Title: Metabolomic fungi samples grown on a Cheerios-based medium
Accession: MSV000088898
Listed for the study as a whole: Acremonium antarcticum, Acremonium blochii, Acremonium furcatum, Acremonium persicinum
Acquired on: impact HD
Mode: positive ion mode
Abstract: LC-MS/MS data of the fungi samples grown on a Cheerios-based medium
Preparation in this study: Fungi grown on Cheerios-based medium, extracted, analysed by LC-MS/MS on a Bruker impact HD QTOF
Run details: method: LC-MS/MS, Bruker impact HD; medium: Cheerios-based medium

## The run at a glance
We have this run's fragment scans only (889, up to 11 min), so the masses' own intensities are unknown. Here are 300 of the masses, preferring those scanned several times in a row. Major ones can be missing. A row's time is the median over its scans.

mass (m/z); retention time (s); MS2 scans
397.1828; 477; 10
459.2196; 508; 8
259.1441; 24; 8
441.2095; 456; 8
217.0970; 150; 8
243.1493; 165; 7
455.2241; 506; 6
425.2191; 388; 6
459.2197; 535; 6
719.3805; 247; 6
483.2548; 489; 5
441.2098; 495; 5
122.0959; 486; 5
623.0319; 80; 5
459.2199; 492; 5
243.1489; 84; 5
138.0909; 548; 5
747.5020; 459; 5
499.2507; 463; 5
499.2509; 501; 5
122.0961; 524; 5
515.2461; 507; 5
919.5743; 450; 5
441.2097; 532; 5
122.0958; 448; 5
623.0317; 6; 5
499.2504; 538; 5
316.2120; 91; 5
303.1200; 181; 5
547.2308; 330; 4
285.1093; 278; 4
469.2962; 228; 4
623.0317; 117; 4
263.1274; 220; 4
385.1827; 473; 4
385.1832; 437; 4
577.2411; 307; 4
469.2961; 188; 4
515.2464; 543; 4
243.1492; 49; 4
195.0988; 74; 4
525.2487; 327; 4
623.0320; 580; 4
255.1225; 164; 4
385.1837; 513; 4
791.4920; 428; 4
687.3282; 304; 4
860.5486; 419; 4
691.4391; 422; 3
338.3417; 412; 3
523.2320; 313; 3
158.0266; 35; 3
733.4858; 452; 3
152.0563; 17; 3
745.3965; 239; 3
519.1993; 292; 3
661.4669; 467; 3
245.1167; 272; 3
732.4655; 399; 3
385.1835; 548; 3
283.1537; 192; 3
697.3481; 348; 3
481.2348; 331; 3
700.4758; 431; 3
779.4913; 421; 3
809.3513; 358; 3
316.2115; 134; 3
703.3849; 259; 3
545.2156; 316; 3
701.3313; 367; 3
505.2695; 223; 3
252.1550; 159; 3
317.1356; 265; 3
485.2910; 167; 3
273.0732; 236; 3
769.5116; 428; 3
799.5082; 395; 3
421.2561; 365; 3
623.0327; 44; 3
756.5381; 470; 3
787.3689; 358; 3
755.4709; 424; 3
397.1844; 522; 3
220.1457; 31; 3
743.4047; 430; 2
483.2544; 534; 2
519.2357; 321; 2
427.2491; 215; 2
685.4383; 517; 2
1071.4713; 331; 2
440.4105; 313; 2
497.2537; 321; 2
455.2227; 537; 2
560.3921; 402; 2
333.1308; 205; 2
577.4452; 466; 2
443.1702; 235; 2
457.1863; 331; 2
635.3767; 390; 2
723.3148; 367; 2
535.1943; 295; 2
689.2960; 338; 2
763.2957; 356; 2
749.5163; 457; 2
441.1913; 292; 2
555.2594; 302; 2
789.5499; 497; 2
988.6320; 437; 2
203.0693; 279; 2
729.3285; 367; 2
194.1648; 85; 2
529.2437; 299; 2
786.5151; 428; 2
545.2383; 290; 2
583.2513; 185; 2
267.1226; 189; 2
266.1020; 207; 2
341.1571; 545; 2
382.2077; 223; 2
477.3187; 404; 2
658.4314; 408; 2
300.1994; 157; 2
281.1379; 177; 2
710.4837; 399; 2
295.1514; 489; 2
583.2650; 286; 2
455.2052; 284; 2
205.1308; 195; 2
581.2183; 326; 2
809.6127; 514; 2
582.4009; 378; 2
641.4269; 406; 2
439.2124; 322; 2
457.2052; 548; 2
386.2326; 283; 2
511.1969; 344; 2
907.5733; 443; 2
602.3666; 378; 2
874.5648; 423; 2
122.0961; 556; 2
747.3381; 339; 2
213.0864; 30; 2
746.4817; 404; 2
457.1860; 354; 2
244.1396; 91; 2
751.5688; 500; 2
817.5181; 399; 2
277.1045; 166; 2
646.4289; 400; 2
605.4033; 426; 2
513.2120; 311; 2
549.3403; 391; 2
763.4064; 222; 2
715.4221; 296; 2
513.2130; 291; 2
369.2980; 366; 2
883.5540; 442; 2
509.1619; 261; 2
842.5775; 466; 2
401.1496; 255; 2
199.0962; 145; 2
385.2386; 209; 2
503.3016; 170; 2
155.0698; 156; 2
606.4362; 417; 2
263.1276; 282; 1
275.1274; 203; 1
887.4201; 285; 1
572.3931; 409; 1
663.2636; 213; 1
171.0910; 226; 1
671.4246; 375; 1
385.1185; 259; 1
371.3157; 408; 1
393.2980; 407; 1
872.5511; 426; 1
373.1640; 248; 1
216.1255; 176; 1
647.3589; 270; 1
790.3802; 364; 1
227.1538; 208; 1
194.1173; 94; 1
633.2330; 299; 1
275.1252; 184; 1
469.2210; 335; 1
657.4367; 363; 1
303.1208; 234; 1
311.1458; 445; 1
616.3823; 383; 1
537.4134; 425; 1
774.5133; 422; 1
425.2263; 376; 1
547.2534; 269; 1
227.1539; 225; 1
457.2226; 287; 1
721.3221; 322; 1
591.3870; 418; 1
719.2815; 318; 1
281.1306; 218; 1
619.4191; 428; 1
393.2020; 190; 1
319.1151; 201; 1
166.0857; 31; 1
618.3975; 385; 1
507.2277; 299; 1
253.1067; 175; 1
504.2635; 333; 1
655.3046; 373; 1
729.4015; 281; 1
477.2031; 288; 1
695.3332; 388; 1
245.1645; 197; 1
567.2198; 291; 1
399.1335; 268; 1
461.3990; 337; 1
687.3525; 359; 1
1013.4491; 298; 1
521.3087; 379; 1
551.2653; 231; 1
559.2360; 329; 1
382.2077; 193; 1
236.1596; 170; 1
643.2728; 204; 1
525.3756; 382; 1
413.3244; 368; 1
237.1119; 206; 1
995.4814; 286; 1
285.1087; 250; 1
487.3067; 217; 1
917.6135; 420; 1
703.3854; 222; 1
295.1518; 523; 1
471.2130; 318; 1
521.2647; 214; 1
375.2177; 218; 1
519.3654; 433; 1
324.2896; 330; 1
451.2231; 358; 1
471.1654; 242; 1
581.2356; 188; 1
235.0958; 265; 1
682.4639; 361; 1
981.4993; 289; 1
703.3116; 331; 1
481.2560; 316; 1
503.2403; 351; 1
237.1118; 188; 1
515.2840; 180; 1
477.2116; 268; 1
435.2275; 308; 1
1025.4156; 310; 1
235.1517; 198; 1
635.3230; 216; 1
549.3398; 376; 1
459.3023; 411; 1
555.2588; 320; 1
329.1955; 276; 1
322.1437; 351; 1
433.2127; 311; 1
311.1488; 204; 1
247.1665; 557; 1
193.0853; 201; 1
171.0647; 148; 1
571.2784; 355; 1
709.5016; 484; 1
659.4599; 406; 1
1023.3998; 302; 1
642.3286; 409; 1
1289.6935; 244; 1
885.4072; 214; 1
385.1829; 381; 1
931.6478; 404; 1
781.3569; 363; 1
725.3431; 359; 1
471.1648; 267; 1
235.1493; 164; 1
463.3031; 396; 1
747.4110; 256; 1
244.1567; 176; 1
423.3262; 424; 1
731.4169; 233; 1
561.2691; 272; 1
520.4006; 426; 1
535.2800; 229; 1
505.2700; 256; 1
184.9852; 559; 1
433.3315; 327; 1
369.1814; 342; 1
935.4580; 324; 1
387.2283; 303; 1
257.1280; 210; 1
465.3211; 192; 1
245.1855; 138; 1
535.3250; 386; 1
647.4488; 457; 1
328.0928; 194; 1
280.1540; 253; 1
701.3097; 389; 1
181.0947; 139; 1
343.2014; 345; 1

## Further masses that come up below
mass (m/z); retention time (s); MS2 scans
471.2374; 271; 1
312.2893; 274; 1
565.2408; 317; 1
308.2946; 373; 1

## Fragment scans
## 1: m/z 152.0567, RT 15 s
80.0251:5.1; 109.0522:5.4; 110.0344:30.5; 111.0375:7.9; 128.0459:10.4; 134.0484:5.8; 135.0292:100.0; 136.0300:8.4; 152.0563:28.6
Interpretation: [M+H]+ of guanine (C5H5N5O); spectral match. Nc1nc(O)c2[nH]cnc2n1.
Peaks:
152.0563 C5H6N5O+ precursor
135.0292 C5H3N4O+ loss of NH3
110.0344 C4H4N3O+ loss of CH2N2

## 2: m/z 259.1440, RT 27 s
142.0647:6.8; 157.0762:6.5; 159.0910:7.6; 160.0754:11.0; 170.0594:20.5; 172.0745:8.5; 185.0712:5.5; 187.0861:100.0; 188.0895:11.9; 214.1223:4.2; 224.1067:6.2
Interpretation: Likely formula C15H18N2O2 ([M+H]+, ion C15H19N2O2+).
Peaks:
224.1067 C15H14NO+ loss of H2O + NH3
214.1223 C14H16NO+ loss of CH3NO
187.0861 C11H11N2O+ loss of C4H8O
185.0712 C11H9N2O+ loss of C4H10O
172.0745 C11H10NO+ loss of C4H9NO
170.0594 C11H8NO+ loss of C4H11NO
160.0754 C10H10NO+ loss of C5H9NO
159.0910 C10H11N2+
157.0762 C10H9N2+
142.0647 C10H8N+

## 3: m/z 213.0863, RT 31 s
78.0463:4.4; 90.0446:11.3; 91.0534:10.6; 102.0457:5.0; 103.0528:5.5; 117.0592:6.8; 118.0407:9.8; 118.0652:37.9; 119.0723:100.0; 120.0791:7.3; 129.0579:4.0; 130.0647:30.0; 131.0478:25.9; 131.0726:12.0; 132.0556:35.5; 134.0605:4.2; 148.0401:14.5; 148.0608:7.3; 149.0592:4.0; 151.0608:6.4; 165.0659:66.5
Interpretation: C9H12N2O4, [M+H]+: NC(CO)C(O)c1ccc([N+](=O)[O-])cc1 or an isomer (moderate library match).
Peaks:
165.0659 C8H9N2O2+ loss of CH4O2
148.0608 C5H10NO4+ loss of C4H3N
119.0723 C8H9N+•
118.0652 C8H8N+ loss of CH5NO4

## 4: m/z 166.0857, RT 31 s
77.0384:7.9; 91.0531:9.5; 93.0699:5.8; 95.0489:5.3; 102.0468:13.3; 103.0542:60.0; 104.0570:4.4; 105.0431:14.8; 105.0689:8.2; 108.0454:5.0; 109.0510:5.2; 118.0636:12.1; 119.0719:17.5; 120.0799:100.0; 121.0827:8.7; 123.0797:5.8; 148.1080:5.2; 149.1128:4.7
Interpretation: [M+H]+ of C9H11NO2, probably Phenylalanine, NC(Cc1ccccc1)C(=O)O. Likely class: Carboxylic acids and derivatives.
Peaks:
123.0797 C8H11O+ loss of HNCO
120.0799 C8H10N+ phenylalanine immonium
119.0719 C8H9N+•
105.0689 C8H9+ loss of CH3NO2
103.0542 C8H7+ loss of CH5NO2
102.0468 C8H6+•
95.0489 C6H7O+ loss of C3H5NO
93.0699 C7H9+ (*Cc1ccccc1)
91.0531 C7H7+ benzyl/tropylium
77.0384 C6H5+ phenyl
Candidates for C9H11NO2 [M+H]+, with the chance of each:
Phenylalanine, NC(Cc1ccccc1)C(=O)O: 87%
something else: 13%

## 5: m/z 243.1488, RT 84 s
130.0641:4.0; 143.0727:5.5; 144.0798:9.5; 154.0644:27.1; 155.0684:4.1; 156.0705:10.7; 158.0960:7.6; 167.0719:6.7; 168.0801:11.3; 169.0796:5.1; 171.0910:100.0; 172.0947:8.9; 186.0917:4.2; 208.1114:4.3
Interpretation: Likely formula C15H18N2O ([M+H]+, ion C15H19N2O+).
Peaks:
208.1114 C15H14N+ loss of H2O + NH3
186.0917 C12H12NO+ loss of C3H7N
171.0910 C11H11N2+ loss of C4H8O
168.0801 C12H10N+ loss of C3H9NO
158.0960 C11H12N+ loss of C4H7NO
154.0644 C11H8N+ loss of C4H11NO
144.0798 C10H10N+ loss of C5H9NO
130.0641 C9H8N+
Candidates for C15H18N2O [M+H]+, with the chance of each:
CC1(C)OC1C1NCCc2c[nH]c3cccc1c23 (in silico): 13%
Demethylchanoclavine, CC(=CC1c2cccc3[nH]cc(c23)CC1N)CO: 4%
something else: 83%

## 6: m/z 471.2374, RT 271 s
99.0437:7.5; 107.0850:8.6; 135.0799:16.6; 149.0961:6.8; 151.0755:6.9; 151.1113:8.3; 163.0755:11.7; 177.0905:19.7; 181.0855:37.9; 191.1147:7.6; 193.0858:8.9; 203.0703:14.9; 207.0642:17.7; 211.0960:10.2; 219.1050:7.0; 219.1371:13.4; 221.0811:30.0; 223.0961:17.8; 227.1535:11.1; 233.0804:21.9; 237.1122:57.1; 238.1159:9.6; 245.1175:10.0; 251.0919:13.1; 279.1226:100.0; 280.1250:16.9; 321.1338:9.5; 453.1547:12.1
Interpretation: [M+H-H2O]+ of C27H36O8; a weak lead is Stachybonoid D, CC(=O)OC1CC2(C)C(CCC(C)C23Cc2c(O)cc(CO)c(C=O)c2O3)C(C)(C)C1OC(C)=O or something close to it. This scan alone may not settle the call.
Peaks:
321.1338 C17H21O6+
279.1226 C15H19O5+
251.0919 C13H15O5+
245.1175 C15H17O3+
237.1122 C13H17O4+
233.0804 C13H13O4+
223.0961 C12H15O4+
221.0811 C12H13O4+
219.1371 C14H19O2+
211.0960 C11H15O4+
207.0642 C11H11O4+
203.0703 C12H11O3+
193.0858 C11H13O3+
181.0855 C10H13O3+
177.0905 C11H13O2+
163.0755 C10H11O2+
151.1113 C10H15O+
151.0755 C9H11O2+
149.0961 C10H13O+
135.0799 C9H11O+
107.0850 C8H11+
99.0437 C5H7O2+

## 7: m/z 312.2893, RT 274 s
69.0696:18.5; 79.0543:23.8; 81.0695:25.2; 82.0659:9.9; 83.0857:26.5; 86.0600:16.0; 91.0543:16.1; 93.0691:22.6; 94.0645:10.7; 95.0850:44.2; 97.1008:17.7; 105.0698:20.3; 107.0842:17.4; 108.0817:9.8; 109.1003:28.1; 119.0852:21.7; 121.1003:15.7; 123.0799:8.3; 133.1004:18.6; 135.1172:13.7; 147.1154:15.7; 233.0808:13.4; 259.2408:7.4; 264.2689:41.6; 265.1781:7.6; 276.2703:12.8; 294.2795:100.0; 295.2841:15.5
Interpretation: A weak lead: SPB 19:2;O2, C19H37NO2, [M+H]+.
Peaks:
294.2795 C19H36NO+ loss of H2O
264.2689 C18H34N+ loss of CH4O2
259.2408 C19H31+ loss of 2 H2O + NH3
147.1154 C11H15+
135.1172 C10H15+
133.1004 C10H13+
123.0799 C8H11O+
121.1003 C9H13+
119.0852 C9H11+
109.1003 C8H13+
105.0698 C8H9+
97.1008 C7H13+
95.0850 C7H11+
94.0645 C6H8N+
93.0691 C7H9+
91.0543 C7H7+
86.0600 C4H8NO+
83.0857 C6H11+
81.0695 C6H9+
79.0543 C6H7+
69.0696 C5H9+

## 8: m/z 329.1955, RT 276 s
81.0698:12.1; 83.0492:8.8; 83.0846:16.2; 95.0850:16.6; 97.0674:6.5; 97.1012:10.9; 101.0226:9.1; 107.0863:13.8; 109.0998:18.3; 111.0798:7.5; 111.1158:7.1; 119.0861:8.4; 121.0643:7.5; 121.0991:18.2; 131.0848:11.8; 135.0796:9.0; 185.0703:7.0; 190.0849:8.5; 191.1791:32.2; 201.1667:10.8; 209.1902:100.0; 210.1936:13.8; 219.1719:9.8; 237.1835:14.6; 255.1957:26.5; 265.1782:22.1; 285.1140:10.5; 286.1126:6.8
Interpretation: Formula C17H28O6, ion [M+H]+. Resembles 2-[(1S)-1-carboxyundecyl]-5-oxotetrahydrofuran-2-carboxylic acid (C(CCCC)CCCCCC(C(=O)O)C1(C(=O)O)CCC(=O)O1) but not peak for peak; possibly an isomer. Branching and double-bond position are not determined by this spectrum.
Peaks:
265.1782 C16H25O3+ loss of CH2O2 + H2O
255.1957 C15H27O3+ loss of C2H2O3
237.1835 C15H25O2+ loss of C2H4O4
209.1902 C14H25O+
191.1791 C14H23+
135.0796 C9H11O+
131.0848 C10H11+
121.0643 C8H9O+
119.0861 C9H11+
111.1158 C8H15+
101.0226 C4H5O3+
95.0850 C7H11+
83.0846 C6H11+
83.0492 C5H7O+
81.0698 C6H9+

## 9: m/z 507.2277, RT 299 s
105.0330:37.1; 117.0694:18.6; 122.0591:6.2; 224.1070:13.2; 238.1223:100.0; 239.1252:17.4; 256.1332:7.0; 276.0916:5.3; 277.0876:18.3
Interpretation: Level 3: C32H30N2O4 | [M+H]+ | Asperphenamate or isomer | O=C(NC(COC(=O)C(Cc1ccccc1)NC(=O)c1ccccc1)Cc1ccccc1)c1ccccc1.
Peaks:
256.1332 C16H18NO2+
238.1223 C16H16NO+
224.1070 C15H14NO+
122.0591 C7H8NO+
117.0694 C9H9+
105.0330 C7H5O+

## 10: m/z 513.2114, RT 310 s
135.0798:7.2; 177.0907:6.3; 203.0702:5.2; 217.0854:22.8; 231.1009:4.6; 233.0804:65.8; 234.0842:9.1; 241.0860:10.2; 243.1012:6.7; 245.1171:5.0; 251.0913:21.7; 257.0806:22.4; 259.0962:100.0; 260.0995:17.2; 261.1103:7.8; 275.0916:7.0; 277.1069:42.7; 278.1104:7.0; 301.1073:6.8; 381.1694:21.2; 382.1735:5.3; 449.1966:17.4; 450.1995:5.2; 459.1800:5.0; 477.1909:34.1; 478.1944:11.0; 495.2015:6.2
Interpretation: [M+H]+ of C28H32O9; a weak lead is Citrifuran D, CCC=CC=CC1(C)OC(CC2CC3OC(C)C(C)c4c(C)c(O)c(C(=O)O)c(c43)O2)=C(C(=O)O)C1=O or something close to it.
Peaks:
495.2015 C28H31O8+ loss of H2O
477.1909 C28H29O7+ loss of 2 H2O
459.1800 C28H27O6+ loss of 3 H2O
449.1966 C27H29O6+ loss of CH2O2 + H2O
381.1694 C23H25O5+
301.1073 C17H17O5+
277.1069 C15H17O5+
275.0916 C15H15O5+
261.1103 C15H17O4+
259.0962 C15H15O4+
257.0806 C15H13O4+
251.0913 C13H15O5+
245.1171 C15H17O3+
243.1012 C15H15O3+
241.0860 C15H13O3+
233.0804 C13H13O4+
231.1009 C14H15O3+
217.0854 C13H13O3+
203.0702 C12H11O3+
177.0907 C11H13O2+
135.0798 C9H11O+
Candidates for C28H32O9 [M+H]+, with the chance of each:
Citrifuran D, CCC=CC=CC1(C)OC(CC2CC3OC(C)C(C)c4c(C)c(O)c(C(=O)O)c(c43)O2)=C(C(=O)O)C1=O: 38%
something else: 62%

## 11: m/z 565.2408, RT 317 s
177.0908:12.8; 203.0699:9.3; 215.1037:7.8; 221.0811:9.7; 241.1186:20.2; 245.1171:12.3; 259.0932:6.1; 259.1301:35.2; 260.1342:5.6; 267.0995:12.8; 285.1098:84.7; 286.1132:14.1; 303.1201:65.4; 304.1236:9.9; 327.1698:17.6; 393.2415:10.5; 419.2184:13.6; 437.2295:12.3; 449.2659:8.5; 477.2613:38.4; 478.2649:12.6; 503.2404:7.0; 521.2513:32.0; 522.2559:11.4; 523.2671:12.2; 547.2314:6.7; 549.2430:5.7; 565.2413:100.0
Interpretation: [M+Na]+ of C30H38O9; a weak lead is CCCCCC(=O)Cc1cc(OC)cc(O)c1C(=O)Oc1cc(CC(=O)CCCCC)c(C(=O)O)c(OC)c1 or something close to it.
Peaks:
565.2413 C30H38NaO9+ precursor
547.2314 C30H36NaO8+ loss of H2O
521.2513 C29H38NaO7+ loss of CO2
503.2404 C29H36NaO6+ loss of CH2O3
393.2415 C26H33O3+
327.1698 C22H24NaO+
259.1301 C14H20NaO3+
259.0932 C13H16NaO4+
245.1171 C15H17O3+
241.1186 C14H18NaO2+
221.0811 C12H13O4+
215.1037 C12H16NaO2+
203.0699 C12H11O3+
177.0908 C11H13O2+
Candidates for C30H38O9 [M+Na]+, with the chance of each:
CCCCCC(=O)Cc1cc(OC)cc(O)c1C(=O)Oc1cc(CC(=O)CCCCC)c(C(=O)O)c(OC)c1: 10%
something else: 90%

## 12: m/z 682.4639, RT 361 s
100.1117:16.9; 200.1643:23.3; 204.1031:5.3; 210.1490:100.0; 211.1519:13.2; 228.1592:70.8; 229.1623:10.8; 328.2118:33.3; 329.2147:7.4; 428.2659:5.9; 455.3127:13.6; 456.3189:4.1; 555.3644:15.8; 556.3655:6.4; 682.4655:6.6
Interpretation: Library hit: Enniatin A; C36H63N3O9; [M+H]+; CCC(C)C1C(=O)OC(C(C)C)C(=O)N(C)C(C(C)CC)C(=O)OC(C(C)C)C(=O)N(C)C(C(C)CC)C(=O)OC(C(C)C)C(=O)N1C. A positional isomer or stereoisomer could give the same spectrum.
Peaks:
682.4655 C36H64N3O9+ precursor
455.3127 C24H43N2O6+
328.2118 C17H30NO5+
228.1592 C12H22NO3+
210.1490 C12H20NO2+
200.1643 C11H22NO2+
100.1117 C6H14N+

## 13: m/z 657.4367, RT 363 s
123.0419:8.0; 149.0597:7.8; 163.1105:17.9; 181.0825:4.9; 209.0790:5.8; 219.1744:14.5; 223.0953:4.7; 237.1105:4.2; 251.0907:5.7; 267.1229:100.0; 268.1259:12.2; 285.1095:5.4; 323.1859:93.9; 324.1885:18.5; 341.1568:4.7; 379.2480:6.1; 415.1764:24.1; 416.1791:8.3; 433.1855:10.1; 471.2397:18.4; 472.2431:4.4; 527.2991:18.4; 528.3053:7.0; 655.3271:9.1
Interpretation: Tentatively CC(C)(C)c1cc(CCC(=O)OCC(CO)(CO)COC(=O)CCc2cc(C(C)(C)C)c(O)c(C(C)(C)C)c2)cc(C(C)(C)C)c1O (C39H60O8, [M+H]+).
Peaks:
527.2991 C31H43O7+
433.1855 C23H29O8+
415.1764 C23H27O7+
379.2480 C22H35O5+
341.1568 C17H25O7+
323.1859 C18H27O5+
267.1229 C14H19O5+
251.0907 C13H15O5+
237.1105 C13H17O4+
223.0953 C12H15O4+
219.1744 C15H23O+
163.1105 C11H15O+
149.0597 C9H9O2+
Candidates for C39H60O8 [M+H]+, with the chance of each:
CC(C)(C)c1cc(CCC(=O)OCC(CO)(CO)COC(=O)CCc2cc(C(C)(C)C)c(O)c(C(C)(C)C)c2)cc(C(C)(C)C)c1O: 63%
CC(C)(C)c1cc(CCC(=O)OCC(C)(COC(=O)CCc2cc(C(C)(C)C)c(O)c(C(C)(C)C)c2)C(O)O)cc(C(C)(C)C)c1O: 7%
something else: 30%

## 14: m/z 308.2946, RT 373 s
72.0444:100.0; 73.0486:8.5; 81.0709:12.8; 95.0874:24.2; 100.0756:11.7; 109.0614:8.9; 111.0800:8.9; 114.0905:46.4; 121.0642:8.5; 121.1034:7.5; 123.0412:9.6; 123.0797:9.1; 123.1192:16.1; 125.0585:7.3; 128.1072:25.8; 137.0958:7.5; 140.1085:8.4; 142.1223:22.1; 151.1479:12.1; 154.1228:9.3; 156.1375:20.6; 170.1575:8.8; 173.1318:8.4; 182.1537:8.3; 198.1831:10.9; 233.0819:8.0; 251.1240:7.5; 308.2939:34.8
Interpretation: A weak lead: FA 18:2 amide of dimethylamine, C20H37NO, [M+H]+.
Peaks:
308.2939 C20H38NO+ precursor
182.1537 C11H20NO+
156.1375 C9H18NO+
154.1228 C9H16NO+
151.1479 C11H19+
142.1223 C8H16NO+
137.0958 C9H13O+
128.1072 C7H14NO+
123.0797 C8H11O+
121.0642 C8H9O+
114.0905 C6H12NO+
111.0800 C7H11O+
100.0756 C5H10NO+
72.0444 C3H6NO+

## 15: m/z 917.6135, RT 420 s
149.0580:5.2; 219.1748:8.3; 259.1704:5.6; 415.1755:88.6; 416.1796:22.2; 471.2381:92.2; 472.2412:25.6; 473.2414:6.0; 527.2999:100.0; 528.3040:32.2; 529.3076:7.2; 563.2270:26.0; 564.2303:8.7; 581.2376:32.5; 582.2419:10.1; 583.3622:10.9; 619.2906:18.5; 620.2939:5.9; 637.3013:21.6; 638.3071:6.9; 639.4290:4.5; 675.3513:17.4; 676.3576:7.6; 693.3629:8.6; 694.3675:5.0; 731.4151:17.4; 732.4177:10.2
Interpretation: Tentatively CC(C)(C)c1cc(CCC(=O)OCC(CO)(COC(=O)CCc2cc(C(C)(C)C)c(O)c(C(C)(C)C)c2)COC(=O)CCc2cc(C(C)(C)C)c(O)c(C(C)(C)C)c2)cc(C(C)(C)C)c1O (C56H84O10, [M+H]+). This scan alone may not settle the call.
Peaks:
732.4177 C44H60O9+•
731.4151 C44H59O9+
693.3629 C40H53O10+
675.3513 C40H51O9+
637.3013 C36H45O10+
619.2906 C36H43O9+
583.3622 C35H51O7+
581.2376 C32H37O10+
563.2270 C32H35O9+
527.2999 C31H43O7+
471.2381 C27H35O7+
415.1755 C23H27O7+
219.1748 C15H23O+
Candidates for C56H84O10 [M+H]+, with the chance of each:
CC(C)(C)c1cc(CCC(=O)OCC(CO)(COC(=O)CCc2cc(C(C)(C)C)c(O)c(C(C)(C)C)c2)COC(=O)CCc2cc(C(C)(C)C)c(O)c(C(C)(C)C)c2)cc(C(C)(C)C)c1O: 68%
something else: 32%

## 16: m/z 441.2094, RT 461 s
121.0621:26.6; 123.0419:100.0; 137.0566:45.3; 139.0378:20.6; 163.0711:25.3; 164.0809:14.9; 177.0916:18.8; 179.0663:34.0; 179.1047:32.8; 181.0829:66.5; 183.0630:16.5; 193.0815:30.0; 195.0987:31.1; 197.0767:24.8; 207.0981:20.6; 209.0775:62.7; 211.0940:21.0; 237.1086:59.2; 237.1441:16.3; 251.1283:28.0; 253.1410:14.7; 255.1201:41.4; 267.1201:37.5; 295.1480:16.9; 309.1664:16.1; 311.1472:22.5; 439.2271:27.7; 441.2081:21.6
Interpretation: Likely formula C20H34O9 ([M+Na]+, ion C20H34NaO9+). This scan alone may not settle the call.
Peaks:
441.2081 C20H34NaO9+ precursor
309.1664 C15H26NaO5+
267.1201 C12H20NaO5+
255.1201 C11H20NaO5+
253.1410 C12H22NaO4+
251.1283 C14H19O4+
237.1086 C11H18NaO4+
211.0940 C9H16NaO4+
209.0775 C9H14NaO4+
207.0981 C10H16NaO3+
195.0987 C9H16NaO3+
183.0630 C7H12NaO4+
181.0829 C8H14NaO3+
179.1047 C9H16NaO2+
139.0378 C7H7O3+
137.0566 C6H10NaO2+
123.0419 C5H8NaO2+
121.0621 C6H10NaO+

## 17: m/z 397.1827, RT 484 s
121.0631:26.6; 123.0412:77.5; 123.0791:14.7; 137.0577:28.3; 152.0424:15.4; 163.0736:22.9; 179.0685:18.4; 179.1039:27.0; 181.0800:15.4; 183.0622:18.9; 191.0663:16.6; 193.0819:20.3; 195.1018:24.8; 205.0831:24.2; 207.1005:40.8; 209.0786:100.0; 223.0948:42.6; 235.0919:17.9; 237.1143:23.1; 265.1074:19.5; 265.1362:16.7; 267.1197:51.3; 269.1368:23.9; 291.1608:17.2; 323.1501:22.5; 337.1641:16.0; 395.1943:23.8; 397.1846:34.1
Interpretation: Likely formula C18H30O8 ([M+Na]+, ion C18H30NaO8+). This scan alone may not settle the call.
Peaks:
397.1846 C18H30NaO8+ precursor
337.1641 C18H25O6+
267.1197 C12H20NaO5+
209.0786 C9H14NaO4+
207.1005 C12H15O3+
205.0831 C10H14NaO3+
195.1018 C11H15O3+
191.0663 C9H12NaO3+
183.0622 C7H12NaO4+
179.1039 C9H16NaO2+
137.0577 C6H10NaO2+
123.0412 C5H8NaO2+

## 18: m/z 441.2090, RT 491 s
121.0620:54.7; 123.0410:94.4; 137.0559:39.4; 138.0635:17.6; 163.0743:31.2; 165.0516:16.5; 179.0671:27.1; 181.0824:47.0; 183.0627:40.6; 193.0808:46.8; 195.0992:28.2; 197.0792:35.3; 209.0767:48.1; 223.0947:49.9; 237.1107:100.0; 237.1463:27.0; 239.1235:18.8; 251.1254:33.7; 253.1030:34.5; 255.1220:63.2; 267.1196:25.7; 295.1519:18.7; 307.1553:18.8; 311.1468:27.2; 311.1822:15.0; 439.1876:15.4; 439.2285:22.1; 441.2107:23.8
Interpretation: Likely formula C20H34O9 ([M+Na]+, ion C20H34NaO9+). This scan alone may not settle the call.
Peaks:
441.2107 C20H34NaO9+ precursor
311.1822 C15H28NaO5+
295.1519 C14H24NaO5+
267.1196 C12H20NaO5+
255.1220 C13H19O5+
253.1030 C11H18NaO5+
251.1254 C12H20NaO4+
239.1235 C11H20NaO4+
237.1463 C12H22NaO3+
237.1107 C13H17O4+
209.0767 C9H14NaO4+
197.0792 C10H13O4+
195.0992 C9H16NaO3+
183.0627 C7H12NaO4+
181.0824 C8H14NaO3+
179.0671 C8H12NaO3+
165.0516 C7H10NaO3+
163.0743 C10H11O2+
123.0410 C5H8NaO2+
121.0620 C6H10NaO+

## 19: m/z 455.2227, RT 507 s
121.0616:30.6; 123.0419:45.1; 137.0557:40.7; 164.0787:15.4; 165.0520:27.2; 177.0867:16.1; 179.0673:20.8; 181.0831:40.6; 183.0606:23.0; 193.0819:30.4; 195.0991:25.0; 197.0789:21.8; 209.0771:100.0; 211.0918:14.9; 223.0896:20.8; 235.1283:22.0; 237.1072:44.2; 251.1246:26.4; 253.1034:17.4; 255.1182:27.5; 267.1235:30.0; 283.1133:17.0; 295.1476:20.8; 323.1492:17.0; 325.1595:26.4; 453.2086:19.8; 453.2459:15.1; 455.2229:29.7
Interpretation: Likely formula C21H36O9 ([M+Na]+, ion C21H36NaO9+).
Peaks:
455.2229 C21H36NaO9+ precursor
325.1595 C15H26NaO6+
283.1133 C12H20NaO6+
267.1235 C14H19O5+
255.1182 C11H20NaO5+
253.1034 C11H18NaO5+
251.1246 C12H20NaO4+
209.0771 C9H14NaO4+
197.0789 C8H14NaO4+
195.0991 C9H16NaO3+
193.0819 C9H14NaO3+
181.0831 C8H14NaO3+
179.0673 C8H12NaO3+
165.0520 C7H10NaO3+
123.0419 C5H8NaO2+
121.0616 C6H10NaO+

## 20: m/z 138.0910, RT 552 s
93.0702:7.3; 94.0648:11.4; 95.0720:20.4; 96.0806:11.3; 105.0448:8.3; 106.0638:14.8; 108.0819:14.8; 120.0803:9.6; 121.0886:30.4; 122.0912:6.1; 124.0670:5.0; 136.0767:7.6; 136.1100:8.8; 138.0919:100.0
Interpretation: Likely formula C8H11NO ([M+H]+, ion C8H12NO+).
Peaks:
138.0919 C8H12NO+ precursor
121.0886 C8H11N+•
120.0803 C8H10N+ loss of H2O
96.0806 C6H10N+ loss of C2H2O
94.0648 C6H8N+ loss of C2H4O
93.0702 C7H9+ loss of CH3NO

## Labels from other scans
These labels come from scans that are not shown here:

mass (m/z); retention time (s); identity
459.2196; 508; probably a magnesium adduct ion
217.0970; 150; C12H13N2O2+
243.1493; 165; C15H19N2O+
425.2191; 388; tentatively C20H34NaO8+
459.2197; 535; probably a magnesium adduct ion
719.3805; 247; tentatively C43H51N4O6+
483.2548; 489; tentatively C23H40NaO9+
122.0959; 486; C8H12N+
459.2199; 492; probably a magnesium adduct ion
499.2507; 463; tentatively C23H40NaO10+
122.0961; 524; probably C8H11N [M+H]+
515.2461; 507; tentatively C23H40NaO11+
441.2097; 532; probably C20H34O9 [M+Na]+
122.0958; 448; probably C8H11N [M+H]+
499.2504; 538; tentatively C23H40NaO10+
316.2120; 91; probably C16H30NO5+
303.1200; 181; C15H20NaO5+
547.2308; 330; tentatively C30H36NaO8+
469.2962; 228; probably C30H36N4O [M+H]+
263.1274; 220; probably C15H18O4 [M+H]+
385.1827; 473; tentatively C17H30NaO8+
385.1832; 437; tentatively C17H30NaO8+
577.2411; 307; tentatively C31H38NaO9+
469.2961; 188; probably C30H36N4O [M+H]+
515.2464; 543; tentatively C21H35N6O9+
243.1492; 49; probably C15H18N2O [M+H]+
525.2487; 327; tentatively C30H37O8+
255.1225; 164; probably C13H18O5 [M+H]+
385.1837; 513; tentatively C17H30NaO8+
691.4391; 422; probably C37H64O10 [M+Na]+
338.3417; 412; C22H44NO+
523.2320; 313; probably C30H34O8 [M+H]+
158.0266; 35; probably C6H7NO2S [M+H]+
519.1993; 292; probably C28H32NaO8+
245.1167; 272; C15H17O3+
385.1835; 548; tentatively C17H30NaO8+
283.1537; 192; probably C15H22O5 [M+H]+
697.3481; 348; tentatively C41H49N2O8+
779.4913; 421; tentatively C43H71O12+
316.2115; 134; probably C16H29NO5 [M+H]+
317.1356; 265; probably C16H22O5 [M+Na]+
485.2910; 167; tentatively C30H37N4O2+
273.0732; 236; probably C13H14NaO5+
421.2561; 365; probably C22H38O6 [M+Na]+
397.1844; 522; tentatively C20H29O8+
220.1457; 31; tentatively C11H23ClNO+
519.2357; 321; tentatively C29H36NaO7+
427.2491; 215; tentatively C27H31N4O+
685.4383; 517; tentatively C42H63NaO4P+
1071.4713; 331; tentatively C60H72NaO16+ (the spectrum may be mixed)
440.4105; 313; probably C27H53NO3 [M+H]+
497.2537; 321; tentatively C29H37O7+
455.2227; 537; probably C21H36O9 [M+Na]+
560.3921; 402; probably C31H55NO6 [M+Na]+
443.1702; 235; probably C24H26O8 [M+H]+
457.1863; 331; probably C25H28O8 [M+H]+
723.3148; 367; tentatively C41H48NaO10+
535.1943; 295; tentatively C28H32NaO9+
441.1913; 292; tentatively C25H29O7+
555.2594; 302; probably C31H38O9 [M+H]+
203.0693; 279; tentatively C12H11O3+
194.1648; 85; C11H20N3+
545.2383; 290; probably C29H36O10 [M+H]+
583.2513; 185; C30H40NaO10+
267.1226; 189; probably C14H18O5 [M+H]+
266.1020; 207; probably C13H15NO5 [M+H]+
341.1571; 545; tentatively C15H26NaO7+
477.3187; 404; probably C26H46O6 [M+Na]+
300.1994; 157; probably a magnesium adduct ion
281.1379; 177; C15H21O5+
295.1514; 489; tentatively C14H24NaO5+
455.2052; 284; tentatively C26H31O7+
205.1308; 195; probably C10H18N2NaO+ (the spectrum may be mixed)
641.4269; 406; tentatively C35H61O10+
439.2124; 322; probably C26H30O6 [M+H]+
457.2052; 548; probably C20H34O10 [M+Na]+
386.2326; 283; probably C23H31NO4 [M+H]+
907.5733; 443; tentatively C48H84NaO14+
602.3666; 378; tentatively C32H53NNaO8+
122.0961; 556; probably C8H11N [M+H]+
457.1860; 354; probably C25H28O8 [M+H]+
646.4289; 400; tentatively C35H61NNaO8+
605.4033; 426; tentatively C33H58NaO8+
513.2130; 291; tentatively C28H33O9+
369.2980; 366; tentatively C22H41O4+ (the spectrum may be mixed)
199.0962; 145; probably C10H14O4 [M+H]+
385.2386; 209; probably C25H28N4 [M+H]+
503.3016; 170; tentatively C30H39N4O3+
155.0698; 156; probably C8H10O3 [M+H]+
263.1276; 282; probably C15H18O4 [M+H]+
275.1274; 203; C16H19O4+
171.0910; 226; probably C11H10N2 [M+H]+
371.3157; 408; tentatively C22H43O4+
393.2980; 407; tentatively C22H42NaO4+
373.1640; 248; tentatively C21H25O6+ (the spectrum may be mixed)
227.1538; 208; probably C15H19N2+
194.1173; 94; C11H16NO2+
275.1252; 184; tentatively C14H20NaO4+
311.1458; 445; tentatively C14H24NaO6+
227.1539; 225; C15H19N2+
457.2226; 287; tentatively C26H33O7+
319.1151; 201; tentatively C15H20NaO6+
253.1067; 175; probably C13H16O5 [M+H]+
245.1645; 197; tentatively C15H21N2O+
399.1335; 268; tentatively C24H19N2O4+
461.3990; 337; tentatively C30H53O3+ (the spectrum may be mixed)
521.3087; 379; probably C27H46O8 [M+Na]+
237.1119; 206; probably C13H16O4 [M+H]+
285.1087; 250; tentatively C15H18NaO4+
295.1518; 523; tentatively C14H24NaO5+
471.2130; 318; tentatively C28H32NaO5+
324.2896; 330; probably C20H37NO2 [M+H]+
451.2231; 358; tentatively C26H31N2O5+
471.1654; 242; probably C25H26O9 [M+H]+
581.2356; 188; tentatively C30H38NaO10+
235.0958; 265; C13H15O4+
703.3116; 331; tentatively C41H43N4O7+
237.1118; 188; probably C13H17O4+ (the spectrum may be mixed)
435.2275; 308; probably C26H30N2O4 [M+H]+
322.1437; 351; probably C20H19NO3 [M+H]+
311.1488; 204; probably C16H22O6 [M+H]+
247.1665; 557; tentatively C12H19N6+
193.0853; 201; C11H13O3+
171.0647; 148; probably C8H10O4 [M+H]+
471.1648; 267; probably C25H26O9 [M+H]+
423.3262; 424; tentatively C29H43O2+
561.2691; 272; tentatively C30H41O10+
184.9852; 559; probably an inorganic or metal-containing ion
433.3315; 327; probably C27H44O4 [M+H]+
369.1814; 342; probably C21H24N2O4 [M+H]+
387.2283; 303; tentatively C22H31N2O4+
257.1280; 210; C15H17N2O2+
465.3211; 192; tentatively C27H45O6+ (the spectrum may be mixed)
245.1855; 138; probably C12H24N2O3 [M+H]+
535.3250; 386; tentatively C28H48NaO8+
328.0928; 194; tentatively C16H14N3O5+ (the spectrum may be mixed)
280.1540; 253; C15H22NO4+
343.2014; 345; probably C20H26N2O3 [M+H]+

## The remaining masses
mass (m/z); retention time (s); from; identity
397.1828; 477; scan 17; probably C18H30O8 [M+Na]+
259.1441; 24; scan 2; probably C15H18N2O2 [M+H]+
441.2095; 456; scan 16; probably C20H34O9 [M+Na]+
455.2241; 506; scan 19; probably C21H36O9 [M+Na]+
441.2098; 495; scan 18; probably C20H34O9 [M+Na]+
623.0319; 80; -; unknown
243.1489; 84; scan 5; probably C15H18N2O [M+H]+
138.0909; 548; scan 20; probably C8H11NO [M+H]+
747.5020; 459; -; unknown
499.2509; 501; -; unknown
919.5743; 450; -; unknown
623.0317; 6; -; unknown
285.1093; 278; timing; probably [M+Na]+ of the molecule that gives 263.1276 (C15H18O4)
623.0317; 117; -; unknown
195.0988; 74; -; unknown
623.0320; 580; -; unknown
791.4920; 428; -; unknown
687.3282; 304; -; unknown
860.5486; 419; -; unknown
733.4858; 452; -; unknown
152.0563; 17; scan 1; putatively guanine, C5H5N5O [M+H]+
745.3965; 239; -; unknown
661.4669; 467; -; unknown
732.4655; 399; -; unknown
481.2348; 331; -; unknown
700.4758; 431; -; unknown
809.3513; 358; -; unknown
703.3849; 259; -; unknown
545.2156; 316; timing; probably [M+Na]+ of the molecule that gives 523.2320 (C30H34O8)
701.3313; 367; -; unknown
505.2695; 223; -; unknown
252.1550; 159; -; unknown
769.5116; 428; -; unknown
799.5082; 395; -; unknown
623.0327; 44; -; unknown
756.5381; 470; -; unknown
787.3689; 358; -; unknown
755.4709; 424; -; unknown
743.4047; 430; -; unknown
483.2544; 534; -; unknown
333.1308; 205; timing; probably [M+Na]+ of the molecule that gives 311.1488 (C16H22O6)
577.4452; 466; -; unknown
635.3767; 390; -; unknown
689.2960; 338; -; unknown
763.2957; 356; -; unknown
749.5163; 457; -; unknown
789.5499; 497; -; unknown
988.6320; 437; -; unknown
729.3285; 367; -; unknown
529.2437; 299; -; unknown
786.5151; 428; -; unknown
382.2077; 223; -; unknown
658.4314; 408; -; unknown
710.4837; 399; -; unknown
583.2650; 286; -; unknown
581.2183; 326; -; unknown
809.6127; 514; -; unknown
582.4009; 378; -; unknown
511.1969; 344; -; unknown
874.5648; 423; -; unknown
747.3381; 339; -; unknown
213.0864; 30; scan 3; tentatively NC(CO)C(O)c1ccc([N+](=O)[O-])cc1 or an isomer, C9H12N2O4 [M+H]+
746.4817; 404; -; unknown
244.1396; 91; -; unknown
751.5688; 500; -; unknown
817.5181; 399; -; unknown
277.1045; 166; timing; probably [M+Na]+ of the molecule that gives 255.1225 (C13H18O5)
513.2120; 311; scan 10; tentatively Citrifuran D or an isomer, C28H32O9 [M+H]+
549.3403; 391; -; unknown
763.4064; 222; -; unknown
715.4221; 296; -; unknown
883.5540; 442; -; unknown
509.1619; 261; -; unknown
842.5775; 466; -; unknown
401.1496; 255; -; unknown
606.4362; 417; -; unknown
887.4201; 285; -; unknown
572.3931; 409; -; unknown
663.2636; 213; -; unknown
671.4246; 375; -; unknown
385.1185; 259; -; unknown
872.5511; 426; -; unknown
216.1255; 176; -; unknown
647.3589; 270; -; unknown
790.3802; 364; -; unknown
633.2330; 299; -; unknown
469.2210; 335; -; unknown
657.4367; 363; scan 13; tentatively CC(C)(C)c1cc(CCC(=O)OCC(CO)(CO)COC(=O)CCc2cc(C(C)(C)C)c(O)c(C(C)(C)C)c2)cc(C(C)(C)C)c1O, C39H60O8 [M+H]+, usually a lab contaminant
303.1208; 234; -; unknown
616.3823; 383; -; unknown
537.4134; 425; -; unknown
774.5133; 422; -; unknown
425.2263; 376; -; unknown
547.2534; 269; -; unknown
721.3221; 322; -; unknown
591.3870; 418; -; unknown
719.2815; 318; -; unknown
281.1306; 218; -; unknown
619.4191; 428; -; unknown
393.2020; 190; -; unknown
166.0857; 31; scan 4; likely Phenylalanine, C9H11NO2 [M+H]+
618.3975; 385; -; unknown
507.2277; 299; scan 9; tentatively Asperphenamate or an isomer, C32H30N2O4 [M+H]+
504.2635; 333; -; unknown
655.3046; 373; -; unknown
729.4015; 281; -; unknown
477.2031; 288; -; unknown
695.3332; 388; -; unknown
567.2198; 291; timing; probably [M+Na]+ of the molecule that gives 545.2383 (C29H36O10)
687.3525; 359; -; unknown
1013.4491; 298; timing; probably [2M+H]+ of the molecule that gives 507.2277 (tentatively Asperphenamate or an isomer)
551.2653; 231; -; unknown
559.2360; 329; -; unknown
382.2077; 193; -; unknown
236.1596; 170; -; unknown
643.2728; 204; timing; probably [2M+Na]+ of the molecule that gives 311.1488 (C16H22O6)
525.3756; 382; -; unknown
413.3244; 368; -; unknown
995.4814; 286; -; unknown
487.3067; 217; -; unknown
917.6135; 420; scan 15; tentatively CC(C)(C)c1cc(CCC(=O)OCC(CO)(COC(=O)CCc2cc(C(C)(C)C)c(O)c(C(C)(C)C)c2)COC(=O)CCc2cc(C(C)(C)C)c(O)c(C(C)(C)C)c2)cc(C(C)(C)C)c1O, C56H84O10 [M+H]+, usually a lab contaminant
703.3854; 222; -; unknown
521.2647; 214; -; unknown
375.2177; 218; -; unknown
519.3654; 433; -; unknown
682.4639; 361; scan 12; putatively Enniatin A or an isomer, C36H63N3O9 [M+H]+
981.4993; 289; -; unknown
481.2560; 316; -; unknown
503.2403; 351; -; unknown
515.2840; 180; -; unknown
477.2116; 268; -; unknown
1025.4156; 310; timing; probably [2M+H]+ of the molecule that gives 513.2120 (tentatively Citrifuran D or an isomer)
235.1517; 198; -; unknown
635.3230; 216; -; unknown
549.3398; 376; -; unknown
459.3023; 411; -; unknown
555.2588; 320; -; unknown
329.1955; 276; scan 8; tentatively 2-[(1S)-1-carboxyundecyl]-5-oxotetrahydrofuran-2-carboxylic acid or an isomer, C17H28O6 [M+H]+
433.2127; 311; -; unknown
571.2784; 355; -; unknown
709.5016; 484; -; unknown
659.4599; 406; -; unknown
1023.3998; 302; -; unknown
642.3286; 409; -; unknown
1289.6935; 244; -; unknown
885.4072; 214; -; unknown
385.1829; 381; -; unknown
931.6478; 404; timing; probably [2M+Na]+ of the molecule that gives 477.3187 (C26H46O6)
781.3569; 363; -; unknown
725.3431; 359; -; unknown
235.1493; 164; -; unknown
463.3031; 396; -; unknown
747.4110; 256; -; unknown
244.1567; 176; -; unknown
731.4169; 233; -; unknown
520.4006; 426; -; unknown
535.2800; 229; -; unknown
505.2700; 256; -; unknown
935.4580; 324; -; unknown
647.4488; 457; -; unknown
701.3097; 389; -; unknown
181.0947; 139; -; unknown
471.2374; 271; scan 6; tentatively Stachybonoid D or an isomer, C27H36O8 [M+H-H2O]+
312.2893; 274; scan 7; tentatively SPB 19:2;O2, C19H37NO2 [M+H]+
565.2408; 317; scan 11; tentatively CCCCCC(=O)Cc1cc(OC)cc(O)c1C(=O)Oc1cc(CC(=O)CCCCC)c(C(=O)O)c(OC)c1 or an isomer, C30H38O9 [M+Na]+
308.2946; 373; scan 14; tentatively FA 18:2 amide of dimethylamine, C20H37NO [M+H]+

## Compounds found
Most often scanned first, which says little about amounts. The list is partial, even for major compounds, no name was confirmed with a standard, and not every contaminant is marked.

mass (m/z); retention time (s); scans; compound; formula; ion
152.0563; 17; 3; putatively guanine; C5H5N5O; [M+H]+
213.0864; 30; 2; tentatively NC(CO)C(O)c1ccc([N+](=O)[O-])cc1 or an isomer; C9H12N2O4; [M+H]+
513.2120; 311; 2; tentatively Citrifuran D or an isomer; C28H32O9; [M+H]+
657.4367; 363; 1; tentatively CC(C)(C)c1cc(CCC(=O)OCC(CO)(CO)COC(=O)CCc2cc(C(C)(C)C)c(O)c(C(C)(C)C)c2)cc(C(C)(C)C)c1O, usually a lab contaminant; C39H60O8; [M+H]+
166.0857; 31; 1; likely Phenylalanine; C9H11NO2; [M+H]+
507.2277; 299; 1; tentatively Asperphenamate or an isomer; C32H30N2O4; [M+H]+
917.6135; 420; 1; tentatively CC(C)(C)c1cc(CCC(=O)OCC(CO)(COC(=O)CCc2cc(C(C)(C)C)c(O)c(C(C)(C)C)c2)COC(=O)CCc2cc(C(C)(C)C)c(O)c(C(C)(C)C)c2)cc(C(C)(C)C)c1O, usually a lab contaminant; C56H84O10; [M+H]+
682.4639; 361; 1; putatively Enniatin A or an isomer; C36H63N3O9; [M+H]+
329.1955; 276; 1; tentatively 2-[(1S)-1-carboxyundecyl]-5-oxotetrahydrofuran-2-carboxylic acid or an isomer; C17H28O6; [M+H]+
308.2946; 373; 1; tentatively FA 18:2 amide of dimethylamine; C20H37NO; [M+H]+
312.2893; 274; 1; tentatively SPB 19:2;O2; C19H37NO2; [M+H]+
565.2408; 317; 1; tentatively CCCCCC(=O)Cc1cc(OC)cc(O)c1C(=O)Oc1cc(CC(=O)CCCCC)c(C(=O)O)c(OC)c1 or an isomer; C30H38O9; [M+Na]+
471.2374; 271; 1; tentatively Stachybonoid D or an isomer; C27H36O8; [M+H-H2O]+